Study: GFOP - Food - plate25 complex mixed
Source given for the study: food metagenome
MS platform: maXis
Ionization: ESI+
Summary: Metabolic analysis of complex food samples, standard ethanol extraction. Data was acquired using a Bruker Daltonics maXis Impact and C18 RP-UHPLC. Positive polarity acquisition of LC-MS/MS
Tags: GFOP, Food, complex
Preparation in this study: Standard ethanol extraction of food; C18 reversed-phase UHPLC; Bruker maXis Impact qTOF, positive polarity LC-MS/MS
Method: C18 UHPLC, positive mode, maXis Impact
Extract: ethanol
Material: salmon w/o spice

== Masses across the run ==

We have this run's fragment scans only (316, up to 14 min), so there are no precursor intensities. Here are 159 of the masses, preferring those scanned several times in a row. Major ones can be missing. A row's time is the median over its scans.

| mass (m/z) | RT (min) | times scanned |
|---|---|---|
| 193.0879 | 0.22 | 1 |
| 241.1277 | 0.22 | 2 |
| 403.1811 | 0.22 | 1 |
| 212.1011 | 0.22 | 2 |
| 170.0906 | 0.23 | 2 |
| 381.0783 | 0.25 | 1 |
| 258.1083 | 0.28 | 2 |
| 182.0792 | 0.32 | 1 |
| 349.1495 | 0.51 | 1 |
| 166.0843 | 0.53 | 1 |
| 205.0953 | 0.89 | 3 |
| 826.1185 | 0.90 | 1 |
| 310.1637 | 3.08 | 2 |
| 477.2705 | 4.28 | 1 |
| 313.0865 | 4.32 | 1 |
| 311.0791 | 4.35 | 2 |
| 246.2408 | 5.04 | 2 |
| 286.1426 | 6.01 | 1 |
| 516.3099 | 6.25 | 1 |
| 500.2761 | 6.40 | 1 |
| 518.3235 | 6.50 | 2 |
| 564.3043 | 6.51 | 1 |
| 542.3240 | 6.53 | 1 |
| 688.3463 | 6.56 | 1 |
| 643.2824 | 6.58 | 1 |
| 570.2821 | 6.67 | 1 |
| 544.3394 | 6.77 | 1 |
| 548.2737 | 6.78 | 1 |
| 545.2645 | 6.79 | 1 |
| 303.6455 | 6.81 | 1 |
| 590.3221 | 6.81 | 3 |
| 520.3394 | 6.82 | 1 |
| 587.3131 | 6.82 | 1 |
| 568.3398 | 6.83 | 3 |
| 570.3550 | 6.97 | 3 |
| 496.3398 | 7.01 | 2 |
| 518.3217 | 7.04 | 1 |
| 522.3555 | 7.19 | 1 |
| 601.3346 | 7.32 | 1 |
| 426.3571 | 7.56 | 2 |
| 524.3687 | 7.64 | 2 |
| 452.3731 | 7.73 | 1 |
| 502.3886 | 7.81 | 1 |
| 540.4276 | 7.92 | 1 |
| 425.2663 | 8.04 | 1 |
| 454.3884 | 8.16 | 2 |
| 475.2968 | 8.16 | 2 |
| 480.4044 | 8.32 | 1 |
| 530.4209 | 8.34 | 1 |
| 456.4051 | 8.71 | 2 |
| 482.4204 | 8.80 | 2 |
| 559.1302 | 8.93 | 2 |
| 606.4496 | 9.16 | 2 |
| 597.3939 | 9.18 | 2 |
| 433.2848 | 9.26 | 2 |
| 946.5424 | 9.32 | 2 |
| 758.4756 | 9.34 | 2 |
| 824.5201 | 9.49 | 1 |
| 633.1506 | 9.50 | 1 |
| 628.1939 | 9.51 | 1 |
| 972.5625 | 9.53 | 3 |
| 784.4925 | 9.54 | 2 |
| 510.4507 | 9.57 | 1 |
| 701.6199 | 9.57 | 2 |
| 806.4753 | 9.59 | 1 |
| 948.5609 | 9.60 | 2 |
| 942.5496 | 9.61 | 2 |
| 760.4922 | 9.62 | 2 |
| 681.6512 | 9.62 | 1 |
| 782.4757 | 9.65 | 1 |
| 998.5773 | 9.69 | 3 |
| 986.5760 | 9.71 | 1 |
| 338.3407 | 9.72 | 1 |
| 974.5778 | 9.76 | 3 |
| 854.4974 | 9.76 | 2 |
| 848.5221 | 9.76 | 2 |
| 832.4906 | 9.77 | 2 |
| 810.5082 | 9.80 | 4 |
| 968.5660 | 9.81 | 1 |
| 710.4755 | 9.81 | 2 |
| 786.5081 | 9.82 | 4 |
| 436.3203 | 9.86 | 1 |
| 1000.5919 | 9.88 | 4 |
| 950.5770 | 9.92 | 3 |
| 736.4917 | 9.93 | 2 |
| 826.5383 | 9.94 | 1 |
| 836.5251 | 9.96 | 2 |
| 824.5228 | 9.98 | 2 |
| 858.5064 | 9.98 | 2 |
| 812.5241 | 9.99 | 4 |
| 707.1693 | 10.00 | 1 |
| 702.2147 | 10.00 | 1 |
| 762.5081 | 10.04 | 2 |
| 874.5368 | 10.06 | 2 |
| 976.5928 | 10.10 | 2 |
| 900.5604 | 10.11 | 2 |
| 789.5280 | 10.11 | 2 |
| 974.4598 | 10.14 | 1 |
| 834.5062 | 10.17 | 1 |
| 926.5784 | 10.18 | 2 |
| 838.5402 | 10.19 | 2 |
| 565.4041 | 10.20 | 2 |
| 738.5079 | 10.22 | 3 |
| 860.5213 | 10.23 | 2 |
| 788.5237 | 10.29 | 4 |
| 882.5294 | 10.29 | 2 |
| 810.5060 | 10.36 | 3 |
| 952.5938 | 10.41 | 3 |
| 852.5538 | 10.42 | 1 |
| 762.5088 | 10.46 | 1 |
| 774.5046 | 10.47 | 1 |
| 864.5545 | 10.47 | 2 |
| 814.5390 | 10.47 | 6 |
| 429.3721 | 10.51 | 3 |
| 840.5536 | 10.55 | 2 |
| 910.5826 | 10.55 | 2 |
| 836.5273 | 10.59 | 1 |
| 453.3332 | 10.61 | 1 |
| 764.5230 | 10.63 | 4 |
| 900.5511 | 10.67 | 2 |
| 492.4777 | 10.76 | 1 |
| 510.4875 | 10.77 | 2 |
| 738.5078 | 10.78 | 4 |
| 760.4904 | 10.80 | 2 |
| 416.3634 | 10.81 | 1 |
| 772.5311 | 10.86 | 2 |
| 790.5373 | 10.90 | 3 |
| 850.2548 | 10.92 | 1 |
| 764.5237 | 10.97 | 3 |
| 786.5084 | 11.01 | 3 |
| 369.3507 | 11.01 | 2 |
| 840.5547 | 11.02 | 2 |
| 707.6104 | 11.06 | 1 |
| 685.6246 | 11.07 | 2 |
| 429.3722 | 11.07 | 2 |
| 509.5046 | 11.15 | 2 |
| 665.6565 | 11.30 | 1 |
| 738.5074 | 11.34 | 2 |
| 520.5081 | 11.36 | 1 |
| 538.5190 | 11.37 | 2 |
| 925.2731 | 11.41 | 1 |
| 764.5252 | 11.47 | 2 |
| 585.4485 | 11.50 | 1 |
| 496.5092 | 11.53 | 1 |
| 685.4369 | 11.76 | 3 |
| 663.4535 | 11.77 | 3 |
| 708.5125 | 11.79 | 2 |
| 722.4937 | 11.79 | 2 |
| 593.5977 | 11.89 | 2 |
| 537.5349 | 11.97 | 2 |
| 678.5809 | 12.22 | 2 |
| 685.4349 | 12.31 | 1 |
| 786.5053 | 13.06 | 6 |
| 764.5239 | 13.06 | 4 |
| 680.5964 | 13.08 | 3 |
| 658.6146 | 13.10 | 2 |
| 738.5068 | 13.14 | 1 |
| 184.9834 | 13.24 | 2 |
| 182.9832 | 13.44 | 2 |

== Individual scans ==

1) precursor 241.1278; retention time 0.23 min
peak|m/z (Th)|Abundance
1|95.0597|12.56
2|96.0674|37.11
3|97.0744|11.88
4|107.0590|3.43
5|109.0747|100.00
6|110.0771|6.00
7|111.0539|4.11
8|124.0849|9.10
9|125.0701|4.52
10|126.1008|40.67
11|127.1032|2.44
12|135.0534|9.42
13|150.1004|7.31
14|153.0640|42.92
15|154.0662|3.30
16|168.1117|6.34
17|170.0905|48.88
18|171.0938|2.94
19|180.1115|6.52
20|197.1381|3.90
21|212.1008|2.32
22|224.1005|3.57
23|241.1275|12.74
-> [M+H]+, C10H16N4O3, Cn1cncc1CC(N=C(O)CCN)C(=O)O, Anserine [level 2]. Compound class: Peptidomimetics.
Peak formulas, by exact mass: 95.0597 C5H7N2+ (piece *Cc1cncn1C) | 97.0744 C5H9N2+ (piece *Cc1cncn1C) | 107.0590 C6H7N2+ loss of C4H10N2O3 | 109.0747 C6H9N2+ loss of C4H8N2O3 | 111.0539 C5H7N2O+ loss of C5H10N2O2 | 124.0849 C6H10N3+ loss of C4H7NO3 | 125.0701 C6H9N2O+ loss of C4H8N2O2 | 126.1008 C6H12N3+ loss of C4H5NO3 | 135.0534 C7H7N2O+ loss of C3H10N2O2 | 150.1004 C8H12N3+ loss of C2H5NO3 | 153.0640 C7H9N2O2+ (piece *C(Cc1cncn1C)C(=O)O) | 168.1117 C8H14N3O+ loss of C2H3NO2 | 170.0905 C7H12N3O2+ loss of C3H5NO | 180.1115 C9H14N3O+ loss of CH3NO2 | 197.1381 C9H17N4O+ loss of CO2 | 212.1008 C9H14N3O3+ loss of CH3N | 224.1005 C10H14N3O3+ loss of NH3 | 241.1275 C10H17N4O3+ (precursor)

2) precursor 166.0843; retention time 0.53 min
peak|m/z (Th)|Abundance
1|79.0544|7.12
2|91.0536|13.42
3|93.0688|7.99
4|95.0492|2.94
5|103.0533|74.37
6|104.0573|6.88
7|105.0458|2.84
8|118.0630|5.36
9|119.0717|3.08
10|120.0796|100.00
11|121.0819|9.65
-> Phenylalanine, NC(Cc1ccccc1)C(=O)O; C9H11NO2, [M+H]+. No standard was run. Estimated probability 0.94. Class: Carboxylic acids and derivatives.
Peak formulas, by exact mass: 79.0544 C6H7+ (piece *c1ccccc1) | 91.0536 C7H7+ benzyl/tropylium | 93.0688 C7H9+ (piece *Cc1ccccc1) | 103.0533 C8H7+ loss of CH5NO2 | 118.0630 C8H8N+ loss of CH4O2 | 120.0796 C8H10N+ phenylalanine immonium
Possible structures for C9H11NO2 [M+H]+ (probability): Phenylalanine, NC(Cc1ccccc1)C(=O)O, p=94% | not listed, p=6%

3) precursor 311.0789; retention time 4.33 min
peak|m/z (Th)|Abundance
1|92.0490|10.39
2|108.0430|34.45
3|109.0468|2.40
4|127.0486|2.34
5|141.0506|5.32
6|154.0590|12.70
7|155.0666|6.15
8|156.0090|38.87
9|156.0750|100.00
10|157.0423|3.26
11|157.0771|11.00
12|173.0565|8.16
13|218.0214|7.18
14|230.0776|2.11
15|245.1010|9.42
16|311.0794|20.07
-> [M+H]+ of C12H14N4O4S, probably Sulfadimethoxine, COc1cc(NS(=O)(=O)c2ccc(N)cc2)nc(OC)n1. Estimated probability 0.78. Class: Benzene and substituted derivatives.
Peak formulas, by exact mass: 92.0490 C6H6N+ (piece *c1ccc(N)cc1) | 108.0430 C6H6NO+ | 154.0590 C6H8N3O2+ (piece *Nc1cc(OC)nc(OC)n1) | 156.0090 C6H6NO2S+ (piece *S(=O)(=O)c1ccc(N)cc1) | 156.0750 C6H10N3O2+ (piece *Nc1cc(OC)nc(OC)n1) | 218.0214 C6H8N3O4S+ (piece *S(=O)(=O)Nc1cc(OC)nc(OC)n1) | 245.1010 C12H13N4O2+ loss of H2O2S | 311.0794 C12H15N4O4S+ (precursor)
Possible structures for C12H14N4O4S [M+H]+ (probability): Sulfadimethoxine, COc1cc(NS(=O)(=O)c2ccc(N)cc2)nc(OC)n1, p=78% | sulphamoprine, COc1cc(OC)nc(NS(=O)(=O)c2ccc(N)cc2)n1, p=9% | Sulfadoxine, COc1ncnc(NS(=O)(=O)c2ccc(N)cc2)c1OC, p=5% | not listed, p=8%

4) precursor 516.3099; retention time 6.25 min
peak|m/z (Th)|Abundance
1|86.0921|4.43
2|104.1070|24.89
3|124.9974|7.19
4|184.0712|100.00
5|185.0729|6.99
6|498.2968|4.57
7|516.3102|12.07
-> LPC 18:4, C26H46NO7P, [M+H]+; lysophosphatidylcholine by its class-specific fragments.
Peak formulas, by exact mass: 104.1070 C5H14NO+ | 124.9974 C2H6O4P+ | 498.2968 C26H45NO6P+ loss of H2O

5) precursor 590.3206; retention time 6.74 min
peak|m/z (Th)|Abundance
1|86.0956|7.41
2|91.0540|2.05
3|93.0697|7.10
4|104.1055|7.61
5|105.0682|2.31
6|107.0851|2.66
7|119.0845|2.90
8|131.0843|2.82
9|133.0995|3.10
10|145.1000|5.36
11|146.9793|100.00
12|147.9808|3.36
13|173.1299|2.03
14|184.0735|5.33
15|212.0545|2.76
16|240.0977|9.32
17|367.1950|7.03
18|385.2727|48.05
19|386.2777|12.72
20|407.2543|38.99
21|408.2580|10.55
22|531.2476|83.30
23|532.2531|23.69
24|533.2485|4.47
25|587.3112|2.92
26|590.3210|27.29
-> A weak lead: LPC 22:6, C30H50NO7P, [M+Na]+. Estimated probability 0.67.
Peak formulas, by exact mass: 86.0956 C5H12N+ | 93.0697 C7H9+ | 104.1055 C5H14NO+ | 145.1000 C11H13+ | 146.9793 C2H5NaO4P+ | 531.2476 C27H41NaO7P+ loss of C3H9N | 590.3210 C30H50NNaO7P+ (precursor)

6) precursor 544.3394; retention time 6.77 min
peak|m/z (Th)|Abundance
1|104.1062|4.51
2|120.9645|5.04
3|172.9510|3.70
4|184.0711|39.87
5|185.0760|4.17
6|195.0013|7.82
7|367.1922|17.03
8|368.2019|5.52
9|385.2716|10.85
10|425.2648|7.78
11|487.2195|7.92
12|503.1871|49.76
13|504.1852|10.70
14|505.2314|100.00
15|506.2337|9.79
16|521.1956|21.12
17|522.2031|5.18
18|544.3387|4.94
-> Level 3: LPC 20:4 | C28H50NO7P | [M+H]+.
Peak formulas, by exact mass: 104.1062 C5H14NO+ | 385.2716 C25H37O3+ | 544.3387 C28H51NO7P+ (precursor)

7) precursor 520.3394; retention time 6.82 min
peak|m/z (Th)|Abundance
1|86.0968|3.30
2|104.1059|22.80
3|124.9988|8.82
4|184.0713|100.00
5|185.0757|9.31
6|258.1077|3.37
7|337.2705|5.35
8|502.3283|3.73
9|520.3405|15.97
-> lysophosphatidylcholine; LPC 18:2; C26H50NO7P; [M+H]+.
Peak formulas, by exact mass: 104.1059 C5H14NO+ | 124.9988 C2H6O4P+ | 337.2705 C21H37O3+ loss of C5H14NO4P | 520.3405 C26H51NO7P+ (precursor)

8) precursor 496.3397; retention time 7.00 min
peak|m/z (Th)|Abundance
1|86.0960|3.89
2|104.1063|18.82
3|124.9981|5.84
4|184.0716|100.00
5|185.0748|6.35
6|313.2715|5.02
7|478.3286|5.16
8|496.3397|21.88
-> lysophosphatidylcholine; LPC 16:0; C24H50NO7P; [M+H]+.
Peak formulas, by exact mass: 104.1063 C5H14NO+ | 124.9981 C2H6O4P+ | 313.2715 C19H37O3+ loss of C5H14NO4P | 478.3286 C24H49NO6P+ loss of H2O | 496.3397 C24H51NO7P+ (precursor)

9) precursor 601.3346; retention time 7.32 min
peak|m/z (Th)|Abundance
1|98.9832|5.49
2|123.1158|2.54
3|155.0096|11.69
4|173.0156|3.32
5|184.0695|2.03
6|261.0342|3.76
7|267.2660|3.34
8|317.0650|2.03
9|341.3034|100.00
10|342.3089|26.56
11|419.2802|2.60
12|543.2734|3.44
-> Likely the lipid LPI 18:0 (C27H53O12P, [M+H]+). Estimated probability 0.78.
Peak formulas, by exact mass: 98.9832 H4O4P+ | 155.0096 C3H8O5P+ | 341.3034 C21H41O3+

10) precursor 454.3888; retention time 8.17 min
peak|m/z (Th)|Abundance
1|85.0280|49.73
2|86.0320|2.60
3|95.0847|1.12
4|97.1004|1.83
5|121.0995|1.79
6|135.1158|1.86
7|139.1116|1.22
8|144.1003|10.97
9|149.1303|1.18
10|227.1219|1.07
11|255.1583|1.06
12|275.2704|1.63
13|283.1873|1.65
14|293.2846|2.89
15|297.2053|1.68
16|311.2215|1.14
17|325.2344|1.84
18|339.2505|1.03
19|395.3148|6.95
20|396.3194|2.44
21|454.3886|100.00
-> Lipid: CAR 20:1 (C27H51NO4, [M+H]+).
Peak formulas, by exact mass: 85.0280 C4H5O2+ | 144.1003 C7H14NO2+ | 395.3148 C24H43O4+ loss of C3H9N | 454.3886 C27H52NO4+ (precursor)

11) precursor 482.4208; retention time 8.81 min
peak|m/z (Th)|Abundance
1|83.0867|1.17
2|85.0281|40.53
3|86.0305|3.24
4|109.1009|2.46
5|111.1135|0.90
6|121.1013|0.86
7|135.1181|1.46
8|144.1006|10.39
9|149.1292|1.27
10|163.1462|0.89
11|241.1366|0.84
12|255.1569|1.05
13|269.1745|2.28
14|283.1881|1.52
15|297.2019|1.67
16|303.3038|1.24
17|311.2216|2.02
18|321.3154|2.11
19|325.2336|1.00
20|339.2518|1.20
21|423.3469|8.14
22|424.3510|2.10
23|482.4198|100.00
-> Level 3: CAR 22:1 | C29H55NO4 | [M+H]+. The chain is known only by its carbons and double bonds.
Peak formulas, by exact mass: 85.0281 C4H5O2+ | 109.1009 C8H13+ | 144.1006 C7H14NO2+ | 269.1745 C15H25O4+ | 297.2019 C17H29O4+ loss of C12H27N | 482.4198 C29H56NO4+ (precursor)

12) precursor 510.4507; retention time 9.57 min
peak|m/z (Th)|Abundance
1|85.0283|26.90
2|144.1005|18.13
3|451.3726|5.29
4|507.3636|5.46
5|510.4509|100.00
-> A weak lead: CAR 24:1, C31H60NO4, [M]+. Estimated probability 0.57.
Peak formulas, by exact mass: 85.0283 C4H5O2+ | 144.1005 C7H14NO2+ | 451.3726 C28H51O4+ loss of C3H9N | 510.4509 C31H60NO4+ (precursor)

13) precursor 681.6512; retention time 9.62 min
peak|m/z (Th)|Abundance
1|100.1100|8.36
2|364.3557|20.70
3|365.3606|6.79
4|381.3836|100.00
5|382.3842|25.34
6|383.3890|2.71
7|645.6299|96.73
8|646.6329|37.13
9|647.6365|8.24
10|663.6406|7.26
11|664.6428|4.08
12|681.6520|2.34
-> Tentatively CCCCCCC(O)CCCCCCCCCCC(=O)NCCCCCCNC(=O)CCCCCCCCCCC(O)CCCCCC or a related isomer (C42H84N2O4, [M+H]+). Estimated probability 0.51. Class: Fatty Acyls.
Peak formulas, by exact mass: 100.1100 C6H14N+ | 364.3557 C24H46NO+ | 381.3836 C24H49N2O+ | 681.6520 C42H85N2O4+ (precursor)

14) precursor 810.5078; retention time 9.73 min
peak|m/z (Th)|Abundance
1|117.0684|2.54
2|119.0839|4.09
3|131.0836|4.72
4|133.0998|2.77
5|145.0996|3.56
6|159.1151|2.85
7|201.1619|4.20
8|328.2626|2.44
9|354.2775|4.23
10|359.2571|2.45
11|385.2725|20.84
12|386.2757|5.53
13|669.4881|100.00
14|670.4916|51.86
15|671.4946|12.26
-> [M+H]+ of PE 42:11, C47H72NO8P (rule-based lipid annotation).
Peak formulas, by exact mass: 119.0839 C9H11+ | 131.0836 C10H11+ | 201.1619 C15H21+ | 354.2775 C24H36NO+ | 670.4916 C41H69NO4P+ loss of C6H4O4

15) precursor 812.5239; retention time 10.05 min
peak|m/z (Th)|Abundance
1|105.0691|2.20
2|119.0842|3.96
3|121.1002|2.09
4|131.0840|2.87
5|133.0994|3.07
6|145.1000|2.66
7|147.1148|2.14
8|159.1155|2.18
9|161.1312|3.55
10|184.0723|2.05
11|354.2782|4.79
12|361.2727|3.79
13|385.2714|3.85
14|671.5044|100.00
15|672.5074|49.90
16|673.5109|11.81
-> Lipid: PE 42:10 (C47H74NO8P, [M+H]+).
Peak formulas, by exact mass: 354.2782 C24H36NO+

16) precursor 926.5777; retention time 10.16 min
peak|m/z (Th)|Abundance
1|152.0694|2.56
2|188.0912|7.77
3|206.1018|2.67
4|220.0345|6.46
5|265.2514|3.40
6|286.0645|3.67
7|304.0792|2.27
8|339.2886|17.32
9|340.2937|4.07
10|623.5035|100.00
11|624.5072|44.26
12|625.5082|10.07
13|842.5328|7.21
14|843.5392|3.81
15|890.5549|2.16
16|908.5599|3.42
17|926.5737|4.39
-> Tentatively CCC=CCC=CCC=CCC=CCC=CCC=CCCC(=O)OC(COC(=O)CCCCCCCCCCCCCCC)COP(=O)(O)OCCNCC1(O)OCC(O)C(O)C1O or a related isomer (C49H84NO13P, [M+H]+). Estimated probability 0.56. Class: Glycerophospholipids.
Peak formulas, by exact mass: 188.0912 C8H14NO4+ | 220.0345 C7H11NO5P+ | 623.5035 C34H71O9+ | 926.5737 C49H85NO13P+ (precursor)

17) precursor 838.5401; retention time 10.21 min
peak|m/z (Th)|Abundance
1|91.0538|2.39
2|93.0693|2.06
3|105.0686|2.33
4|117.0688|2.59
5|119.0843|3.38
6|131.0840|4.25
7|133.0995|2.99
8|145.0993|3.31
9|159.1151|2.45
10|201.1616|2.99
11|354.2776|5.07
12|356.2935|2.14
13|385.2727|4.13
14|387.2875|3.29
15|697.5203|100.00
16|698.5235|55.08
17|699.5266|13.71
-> Level 3: PE 44:11 | C49H76NO8P | [M+H]+.
Peak formulas, by exact mass: 131.0840 C10H11+ | 354.2776 C24H36NO+

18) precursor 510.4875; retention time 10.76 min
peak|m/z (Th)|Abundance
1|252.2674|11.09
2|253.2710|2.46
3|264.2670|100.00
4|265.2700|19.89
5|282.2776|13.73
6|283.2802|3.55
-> Cer 18:1;O2/14:0, C32H63NO3, [M+H]+; ceramide by its class-specific fragments.
Peak formulas, by exact mass: 252.2674 C17H34N+ | 264.2670 C18H34N+ | 282.2776 C18H36NO+

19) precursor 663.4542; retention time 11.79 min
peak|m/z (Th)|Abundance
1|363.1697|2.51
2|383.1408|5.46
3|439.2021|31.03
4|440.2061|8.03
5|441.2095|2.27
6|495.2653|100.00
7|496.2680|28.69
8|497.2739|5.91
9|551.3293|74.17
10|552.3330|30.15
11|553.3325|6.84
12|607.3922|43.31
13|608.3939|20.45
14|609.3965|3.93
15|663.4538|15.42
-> C42H63O4P, seen as [M+H]+. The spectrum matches Tris(2,4-di-tert-butylphenyl)phosphate, CC(C)(C)c1ccc(OP(=O)(Oc2ccc(C(C)(C)C)cc2C(C)(C)C)Oc2ccc(C(C)(C)C)cc2C(C)(C)C)c(C(C)(C)C)c1 (MSI level 2). (Organic phosphoric acids and derivatives).
Peak formulas, by exact mass: 439.2021 C26H32O4P+ | 495.2653 C30H40O4P+ loss of C12H24 | 663.4538 C42H64O4P+ (precursor)

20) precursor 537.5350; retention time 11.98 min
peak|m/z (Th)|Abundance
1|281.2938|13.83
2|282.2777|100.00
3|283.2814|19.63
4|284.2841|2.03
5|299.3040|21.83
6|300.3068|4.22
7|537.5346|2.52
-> Tentatively N-[2-(hexadecanoylamino)ethyl]hexadecanamide, CCCCCCCCCCCCCCCC(=O)NCCNC(=O)CCCCCCCCCCCCCCC or a related isomer (C34H68N2O2, [M+H]+). Estimated probability 0.68. Class: Fatty Acyls.
Peak formulas, by exact mass: 281.2938 C18H37N2+ | 282.2777 C18H36NO+ | 299.3040 C18H39N2O+ | 537.5346 C34H69N2O2+ (precursor)

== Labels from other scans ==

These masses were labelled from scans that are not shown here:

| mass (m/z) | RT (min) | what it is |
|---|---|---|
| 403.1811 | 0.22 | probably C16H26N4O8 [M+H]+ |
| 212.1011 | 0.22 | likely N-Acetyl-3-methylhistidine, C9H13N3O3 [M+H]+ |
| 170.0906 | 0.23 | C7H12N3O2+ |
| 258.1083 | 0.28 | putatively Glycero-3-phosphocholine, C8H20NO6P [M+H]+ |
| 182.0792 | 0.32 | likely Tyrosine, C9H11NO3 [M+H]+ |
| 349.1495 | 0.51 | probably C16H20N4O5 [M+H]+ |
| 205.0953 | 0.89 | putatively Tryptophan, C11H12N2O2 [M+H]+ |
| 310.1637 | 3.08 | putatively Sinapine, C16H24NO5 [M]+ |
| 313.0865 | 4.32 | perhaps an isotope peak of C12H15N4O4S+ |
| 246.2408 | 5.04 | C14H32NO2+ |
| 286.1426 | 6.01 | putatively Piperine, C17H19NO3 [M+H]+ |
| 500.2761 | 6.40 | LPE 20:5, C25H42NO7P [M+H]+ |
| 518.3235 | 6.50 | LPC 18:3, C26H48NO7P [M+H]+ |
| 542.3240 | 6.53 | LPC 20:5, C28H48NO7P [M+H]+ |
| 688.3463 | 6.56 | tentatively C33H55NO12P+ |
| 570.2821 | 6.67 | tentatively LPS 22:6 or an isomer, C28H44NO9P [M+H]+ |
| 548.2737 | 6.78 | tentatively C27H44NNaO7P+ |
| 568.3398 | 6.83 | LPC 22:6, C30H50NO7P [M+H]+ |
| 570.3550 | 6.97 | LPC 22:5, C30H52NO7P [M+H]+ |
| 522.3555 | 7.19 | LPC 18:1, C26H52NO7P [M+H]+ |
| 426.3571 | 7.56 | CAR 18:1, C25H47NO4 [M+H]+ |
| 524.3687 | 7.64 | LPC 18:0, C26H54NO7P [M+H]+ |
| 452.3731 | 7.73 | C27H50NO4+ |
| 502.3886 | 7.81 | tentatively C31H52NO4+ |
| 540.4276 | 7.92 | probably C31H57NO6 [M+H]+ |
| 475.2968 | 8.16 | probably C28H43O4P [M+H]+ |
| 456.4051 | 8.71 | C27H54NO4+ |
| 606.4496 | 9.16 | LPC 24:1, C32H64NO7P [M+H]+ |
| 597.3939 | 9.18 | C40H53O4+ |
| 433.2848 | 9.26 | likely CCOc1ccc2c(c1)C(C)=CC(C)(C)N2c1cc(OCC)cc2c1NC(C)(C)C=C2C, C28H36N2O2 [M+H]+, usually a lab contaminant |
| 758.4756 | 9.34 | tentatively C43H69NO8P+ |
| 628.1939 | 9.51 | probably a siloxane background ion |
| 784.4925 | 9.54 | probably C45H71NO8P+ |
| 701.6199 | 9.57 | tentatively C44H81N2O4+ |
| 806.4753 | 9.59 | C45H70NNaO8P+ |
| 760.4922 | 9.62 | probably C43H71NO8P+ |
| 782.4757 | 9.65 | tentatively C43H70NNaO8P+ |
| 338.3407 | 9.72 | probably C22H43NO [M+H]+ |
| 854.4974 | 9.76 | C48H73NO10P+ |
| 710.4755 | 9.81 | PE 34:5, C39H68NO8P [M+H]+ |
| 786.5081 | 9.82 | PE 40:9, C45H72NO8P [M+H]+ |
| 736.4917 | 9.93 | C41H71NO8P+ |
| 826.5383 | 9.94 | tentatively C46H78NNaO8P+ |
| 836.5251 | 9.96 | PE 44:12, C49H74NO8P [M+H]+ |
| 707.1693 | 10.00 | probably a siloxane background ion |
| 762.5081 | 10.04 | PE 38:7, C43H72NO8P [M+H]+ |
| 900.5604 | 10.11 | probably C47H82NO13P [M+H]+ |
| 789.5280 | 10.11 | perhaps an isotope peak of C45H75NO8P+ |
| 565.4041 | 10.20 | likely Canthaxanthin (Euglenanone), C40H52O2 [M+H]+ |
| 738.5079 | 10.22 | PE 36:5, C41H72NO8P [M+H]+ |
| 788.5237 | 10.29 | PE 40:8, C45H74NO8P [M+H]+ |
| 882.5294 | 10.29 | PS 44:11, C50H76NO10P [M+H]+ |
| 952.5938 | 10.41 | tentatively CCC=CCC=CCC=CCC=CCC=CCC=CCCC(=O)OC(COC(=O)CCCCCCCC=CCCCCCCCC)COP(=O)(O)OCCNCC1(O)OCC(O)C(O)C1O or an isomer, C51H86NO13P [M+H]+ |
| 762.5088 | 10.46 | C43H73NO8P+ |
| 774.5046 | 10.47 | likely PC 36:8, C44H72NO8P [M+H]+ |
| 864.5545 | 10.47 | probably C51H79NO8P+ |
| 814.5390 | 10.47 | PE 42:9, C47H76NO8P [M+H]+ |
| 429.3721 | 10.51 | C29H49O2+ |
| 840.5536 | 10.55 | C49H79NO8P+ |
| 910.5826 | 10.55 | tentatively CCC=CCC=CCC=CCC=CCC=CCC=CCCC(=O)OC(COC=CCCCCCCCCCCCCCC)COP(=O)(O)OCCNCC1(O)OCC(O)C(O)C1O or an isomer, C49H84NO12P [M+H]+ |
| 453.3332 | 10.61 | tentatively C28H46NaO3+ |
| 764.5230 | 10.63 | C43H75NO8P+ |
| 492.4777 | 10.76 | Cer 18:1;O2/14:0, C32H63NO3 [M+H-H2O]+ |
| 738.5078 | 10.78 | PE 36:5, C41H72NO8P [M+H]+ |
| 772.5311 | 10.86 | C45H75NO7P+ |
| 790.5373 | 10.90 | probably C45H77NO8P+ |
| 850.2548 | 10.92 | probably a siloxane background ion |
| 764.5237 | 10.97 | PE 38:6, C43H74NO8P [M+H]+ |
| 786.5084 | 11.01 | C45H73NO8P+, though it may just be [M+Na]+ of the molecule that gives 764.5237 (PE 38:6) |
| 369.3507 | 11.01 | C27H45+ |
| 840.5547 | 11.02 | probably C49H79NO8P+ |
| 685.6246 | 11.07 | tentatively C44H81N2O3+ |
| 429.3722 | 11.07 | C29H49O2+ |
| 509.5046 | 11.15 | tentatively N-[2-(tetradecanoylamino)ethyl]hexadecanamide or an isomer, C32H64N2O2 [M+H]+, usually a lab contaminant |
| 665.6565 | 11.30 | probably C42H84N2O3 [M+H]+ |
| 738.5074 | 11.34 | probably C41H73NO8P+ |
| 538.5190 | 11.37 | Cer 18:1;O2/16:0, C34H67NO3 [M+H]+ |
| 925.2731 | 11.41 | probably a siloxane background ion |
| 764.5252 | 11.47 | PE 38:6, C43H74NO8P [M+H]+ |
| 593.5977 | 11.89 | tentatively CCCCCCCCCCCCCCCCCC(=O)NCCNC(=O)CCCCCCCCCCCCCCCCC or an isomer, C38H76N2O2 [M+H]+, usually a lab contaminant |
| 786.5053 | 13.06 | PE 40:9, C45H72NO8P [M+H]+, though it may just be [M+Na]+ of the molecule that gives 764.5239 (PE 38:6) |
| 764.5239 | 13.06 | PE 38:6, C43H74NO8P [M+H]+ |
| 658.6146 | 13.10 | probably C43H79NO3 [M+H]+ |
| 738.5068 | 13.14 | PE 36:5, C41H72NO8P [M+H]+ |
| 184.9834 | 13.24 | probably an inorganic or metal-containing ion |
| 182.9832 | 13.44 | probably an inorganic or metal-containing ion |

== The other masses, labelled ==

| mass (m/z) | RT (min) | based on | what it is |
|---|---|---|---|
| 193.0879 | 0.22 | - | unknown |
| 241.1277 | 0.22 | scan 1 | putatively Anserine, C10H16N4O3 [M+H]+ |
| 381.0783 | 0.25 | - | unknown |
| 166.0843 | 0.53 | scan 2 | Phenylalanine, C9H11NO2 [M+H]+ |
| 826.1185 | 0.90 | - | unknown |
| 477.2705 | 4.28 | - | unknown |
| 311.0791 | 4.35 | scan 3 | likely Sulfadimethoxine, C12H14N4O4S [M+H]+, often an added standard |
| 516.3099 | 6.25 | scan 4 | LPC 18:4, C26H46NO7P [M+H]+ |
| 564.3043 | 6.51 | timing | probably [M+Na]+ of the molecule that gives 542.3240 (LPC 20:5) |
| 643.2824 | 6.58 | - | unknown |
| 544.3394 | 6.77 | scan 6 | LPC 20:4, C28H50NO7P [M+H]+ |
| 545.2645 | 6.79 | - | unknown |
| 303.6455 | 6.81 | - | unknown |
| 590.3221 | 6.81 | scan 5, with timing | probably [M+Na]+ of the molecule that gives 568.3398 (LPC 22:6) |
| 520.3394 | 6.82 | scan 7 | LPC 18:2, C26H50NO7P [M+H]+ |
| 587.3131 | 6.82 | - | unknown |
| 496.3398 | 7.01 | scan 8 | LPC 16:0, C24H50NO7P [M+H]+ |
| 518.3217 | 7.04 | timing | probably [M+Na]+ of the molecule that gives 496.3398 (LPC 16:0) |
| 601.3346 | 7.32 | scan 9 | likely LPI 18:0, C27H53O12P [M+H]+ |
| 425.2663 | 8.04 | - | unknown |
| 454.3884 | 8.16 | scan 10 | CAR 20:1, C27H51NO4 [M+H]+ |
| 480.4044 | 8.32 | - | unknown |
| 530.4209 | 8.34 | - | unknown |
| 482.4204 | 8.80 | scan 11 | CAR 22:1, C29H55NO4 [M+H]+ |
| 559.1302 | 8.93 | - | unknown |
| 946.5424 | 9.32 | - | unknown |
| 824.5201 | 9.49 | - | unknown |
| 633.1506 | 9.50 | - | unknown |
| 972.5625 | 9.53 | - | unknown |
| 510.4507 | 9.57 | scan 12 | tentatively CAR 24:1, C31H60NO4 [M]+ |
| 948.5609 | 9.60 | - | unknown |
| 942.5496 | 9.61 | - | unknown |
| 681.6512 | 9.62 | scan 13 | tentatively CCCCCCC(O)CCCCCCCCCCC(=O)NCCCCCCNC(=O)CCCCCCCCCCC(O)CCCCCC or an isomer, C42H84N2O4 [M+H]+, usually a lab contaminant |
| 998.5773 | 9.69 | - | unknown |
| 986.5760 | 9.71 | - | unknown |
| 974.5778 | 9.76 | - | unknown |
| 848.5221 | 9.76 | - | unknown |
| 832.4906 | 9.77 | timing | probably [M+Na]+ of the molecule that gives 810.5082 (PE 42:11) |
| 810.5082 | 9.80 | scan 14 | PE 42:11, C47H72NO8P [M+H]+ |
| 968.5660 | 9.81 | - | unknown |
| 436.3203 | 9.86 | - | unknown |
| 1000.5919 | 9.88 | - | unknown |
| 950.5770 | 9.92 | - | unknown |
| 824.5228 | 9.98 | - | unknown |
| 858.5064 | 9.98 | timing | probably [M+Na]+ of the molecule that gives 836.5251 (PE 44:12) |
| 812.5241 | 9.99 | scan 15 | PE 42:10, C47H74NO8P [M+H]+ |
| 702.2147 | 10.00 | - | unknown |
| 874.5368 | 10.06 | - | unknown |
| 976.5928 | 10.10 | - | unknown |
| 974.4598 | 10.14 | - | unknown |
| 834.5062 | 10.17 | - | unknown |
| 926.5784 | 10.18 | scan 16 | tentatively CCC=CCC=CCC=CCC=CCC=CCC=CCCC(=O)OC(COC(=O)CCCCCCCCCCCCCCC)COP(=O)(O)OCCNCC1(O)OCC(O)C(O)C1O or an isomer, C49H84NO13P [M+H]+ |
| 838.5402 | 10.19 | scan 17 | PE 44:11, C49H76NO8P [M+H]+ |
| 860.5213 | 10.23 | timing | probably [M+Na]+ of the molecule that gives 838.5402 (PE 44:11) |
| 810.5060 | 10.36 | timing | probably [M+Na]+ of the molecule that gives 788.5237 (PE 40:8) |
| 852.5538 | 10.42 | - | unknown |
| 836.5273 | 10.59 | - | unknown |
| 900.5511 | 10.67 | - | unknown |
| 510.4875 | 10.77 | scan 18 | Cer 18:1;O2/14:0, C32H63NO3 [M+H]+ |
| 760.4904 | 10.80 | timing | probably [M+Na]+ of the molecule that gives 738.5078 (PE 36:5) |
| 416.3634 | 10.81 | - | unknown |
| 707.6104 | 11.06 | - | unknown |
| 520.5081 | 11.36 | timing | probably [M+H-H2O]+ of the molecule that gives 538.5190 (Cer 18:1;O2/16:0) |
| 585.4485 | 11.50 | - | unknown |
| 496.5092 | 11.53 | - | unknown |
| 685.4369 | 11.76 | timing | probably [M+Na]+ of the molecule that gives 663.4535 (putatively Tris(2,4-di-tert-butylphenyl)phosphate), usually a lab contaminant |
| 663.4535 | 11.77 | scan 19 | putatively Tris(2,4-di-tert-butylphenyl)phosphate, C42H63O4P [M+H]+, usually a lab contaminant |
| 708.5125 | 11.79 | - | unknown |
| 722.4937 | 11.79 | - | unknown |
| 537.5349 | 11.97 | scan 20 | tentatively N-[2-(hexadecanoylamino)ethyl]hexadecanamide or an isomer, C34H68N2O2 [M+H]+, usually a lab contaminant |
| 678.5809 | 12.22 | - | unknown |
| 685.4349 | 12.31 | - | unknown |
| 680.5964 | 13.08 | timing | probably [M+Na]+ of the molecule that gives 658.6146 (C43H79NO3) |

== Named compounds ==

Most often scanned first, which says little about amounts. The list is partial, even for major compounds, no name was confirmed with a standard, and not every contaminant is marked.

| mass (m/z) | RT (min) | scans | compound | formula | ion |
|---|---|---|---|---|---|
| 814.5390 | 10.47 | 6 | PE 42:9 | C47H76NO8P | [M+H]+ |
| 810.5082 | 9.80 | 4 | PE 42:11 | C47H72NO8P | [M+H]+ |
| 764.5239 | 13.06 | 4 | PE 38:6 | C43H74NO8P | [M+H]+ |
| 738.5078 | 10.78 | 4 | PE 36:5 | C41H72NO8P | [M+H]+ |
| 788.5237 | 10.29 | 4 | PE 40:8 | C45H74NO8P | [M+H]+ |
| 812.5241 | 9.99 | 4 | PE 42:10 | C47H74NO8P | [M+H]+ |
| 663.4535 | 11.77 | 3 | putatively Tris(2,4-di-tert-butylphenyl)phosphate, usually a lab contaminant | C42H63O4P | [M+H]+ |
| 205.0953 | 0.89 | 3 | putatively Tryptophan | C11H12N2O2 | [M+H]+ |
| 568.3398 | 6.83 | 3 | LPC 22:6 | C30H50NO7P | [M+H]+ |
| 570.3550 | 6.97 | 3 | LPC 22:5 | C30H52NO7P | [M+H]+ |
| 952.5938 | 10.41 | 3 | tentatively CCC=CCC=CCC=CCC=CCC=CCC=CCCC(=O)OC(COC(=O)CCCCCCCC=CCCCCCCCC)COP(=O)(O)OCCNCC1(O)OCC(O)C(O)C1O or an isomer | C51H86NO13P | [M+H]+ |
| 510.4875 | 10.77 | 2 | Cer 18:1;O2/14:0 | C32H63NO3 | [M+H]+ |
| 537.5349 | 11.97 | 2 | tentatively N-[2-(hexadecanoylamino)ethyl]hexadecanamide or an isomer, usually a lab contaminant | C34H68N2O2 | [M+H]+ |
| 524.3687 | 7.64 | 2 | LPC 18:0 | C26H54NO7P | [M+H]+ |
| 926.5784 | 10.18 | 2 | tentatively CCC=CCC=CCC=CCC=CCC=CCC=CCCC(=O)OC(COC(=O)CCCCCCCCCCCCCCC)COP(=O)(O)OCCNCC1(O)OCC(O)C(O)C1O or an isomer | C49H84NO13P | [M+H]+ |
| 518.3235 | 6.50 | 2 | LPC 18:3 | C26H48NO7P | [M+H]+ |
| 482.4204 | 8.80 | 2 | CAR 22:1 | C29H55NO4 | [M+H]+ |
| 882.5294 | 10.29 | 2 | PS 44:11 | C50H76NO10P | [M+H]+ |
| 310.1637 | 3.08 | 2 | putatively Sinapine | C16H24NO5 | [M]+ |
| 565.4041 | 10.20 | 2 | likely Canthaxanthin (Euglenanone) | C40H52O2 | [M+H]+ |
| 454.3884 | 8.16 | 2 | CAR 20:1 | C27H51NO4 | [M+H]+ |
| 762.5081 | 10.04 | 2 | PE 38:7 | C43H72NO8P | [M+H]+ |
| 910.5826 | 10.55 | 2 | tentatively CCC=CCC=CCC=CCC=CCC=CCC=CCCC(=O)OC(COC=CCCCCCCCCCCCCCC)COP(=O)(O)OCCNCC1(O)OCC(O)C(O)C1O or an isomer | C49H84NO12P | [M+H]+ |
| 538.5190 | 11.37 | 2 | Cer 18:1;O2/16:0 | C34H67NO3 | [M+H]+ |
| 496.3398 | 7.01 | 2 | LPC 16:0 | C24H50NO7P | [M+H]+ |
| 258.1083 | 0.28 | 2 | putatively Glycero-3-phosphocholine | C8H20NO6P | [M+H]+ |
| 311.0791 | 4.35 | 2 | likely Sulfadimethoxine, often an added standard | C12H14N4O4S | [M+H]+ |
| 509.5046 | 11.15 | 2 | tentatively N-[2-(tetradecanoylamino)ethyl]hexadecanamide or an isomer, usually a lab contaminant | C32H64N2O2 | [M+H]+ |
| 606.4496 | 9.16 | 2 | LPC 24:1 | C32H64NO7P | [M+H]+ |
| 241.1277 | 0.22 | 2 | putatively Anserine | C10H16N4O3 | [M+H]+ |
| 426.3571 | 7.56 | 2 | CAR 18:1 | C25H47NO4 | [M+H]+ |
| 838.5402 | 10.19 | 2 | PE 44:11 | C49H76NO8P | [M+H]+ |
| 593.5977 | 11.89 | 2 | tentatively CCCCCCCCCCCCCCCCCC(=O)NCCNC(=O)CCCCCCCCCCCCCCCCC or an isomer, usually a lab contaminant | C38H76N2O2 | [M+H]+ |
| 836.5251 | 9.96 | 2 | PE 44:12 | C49H74NO8P | [M+H]+ |
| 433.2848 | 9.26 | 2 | likely CCOc1ccc2c(c1)C(C)=CC(C)(C)N2c1cc(OCC)cc2c1NC(C)(C)C=C2C, usually a lab contaminant | C28H36N2O2 | [M+H]+ |
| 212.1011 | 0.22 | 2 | likely N-Acetyl-3-methylhistidine | C9H13N3O3 | [M+H]+ |
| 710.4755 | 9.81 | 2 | PE 34:5 | C39H68NO8P | [M+H]+ |
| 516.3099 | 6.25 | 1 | LPC 18:4 | C26H46NO7P | [M+H]+ |
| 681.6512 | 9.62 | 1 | tentatively CCCCCCC(O)CCCCCCCCCCC(=O)NCCCCCCNC(=O)CCCCCCCCCCC(O)CCCCCC or an isomer, usually a lab contaminant | C42H84N2O4 | [M+H]+ |
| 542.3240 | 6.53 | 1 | LPC 20:5 | C28H48NO7P | [M+H]+ |
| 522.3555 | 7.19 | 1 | LPC 18:1 | C26H52NO7P | [M+H]+ |
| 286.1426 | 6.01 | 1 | putatively Piperine | C17H19NO3 | [M+H]+ |
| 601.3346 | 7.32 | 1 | likely LPI 18:0 | C27H53O12P | [M+H]+ |
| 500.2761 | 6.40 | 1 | LPE 20:5 | C25H42NO7P | [M+H]+ |
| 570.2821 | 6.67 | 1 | tentatively LPS 22:6 or an isomer | C28H44NO9P | [M+H]+ |
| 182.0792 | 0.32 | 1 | likely Tyrosine | C9H11NO3 | [M+H]+ |
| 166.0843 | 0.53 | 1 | Phenylalanine | C9H11NO2 | [M+H]+ |
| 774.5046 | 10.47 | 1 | likely PC 36:8 | C44H72NO8P | [M+H]+ |
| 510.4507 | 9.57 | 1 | tentatively CAR 24:1 | C31H60NO4 | [M]+ |
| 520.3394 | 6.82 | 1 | LPC 18:2 | C26H50NO7P | [M+H]+ |
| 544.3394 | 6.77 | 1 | LPC 20:4 | C28H50NO7P | [M+H]+ |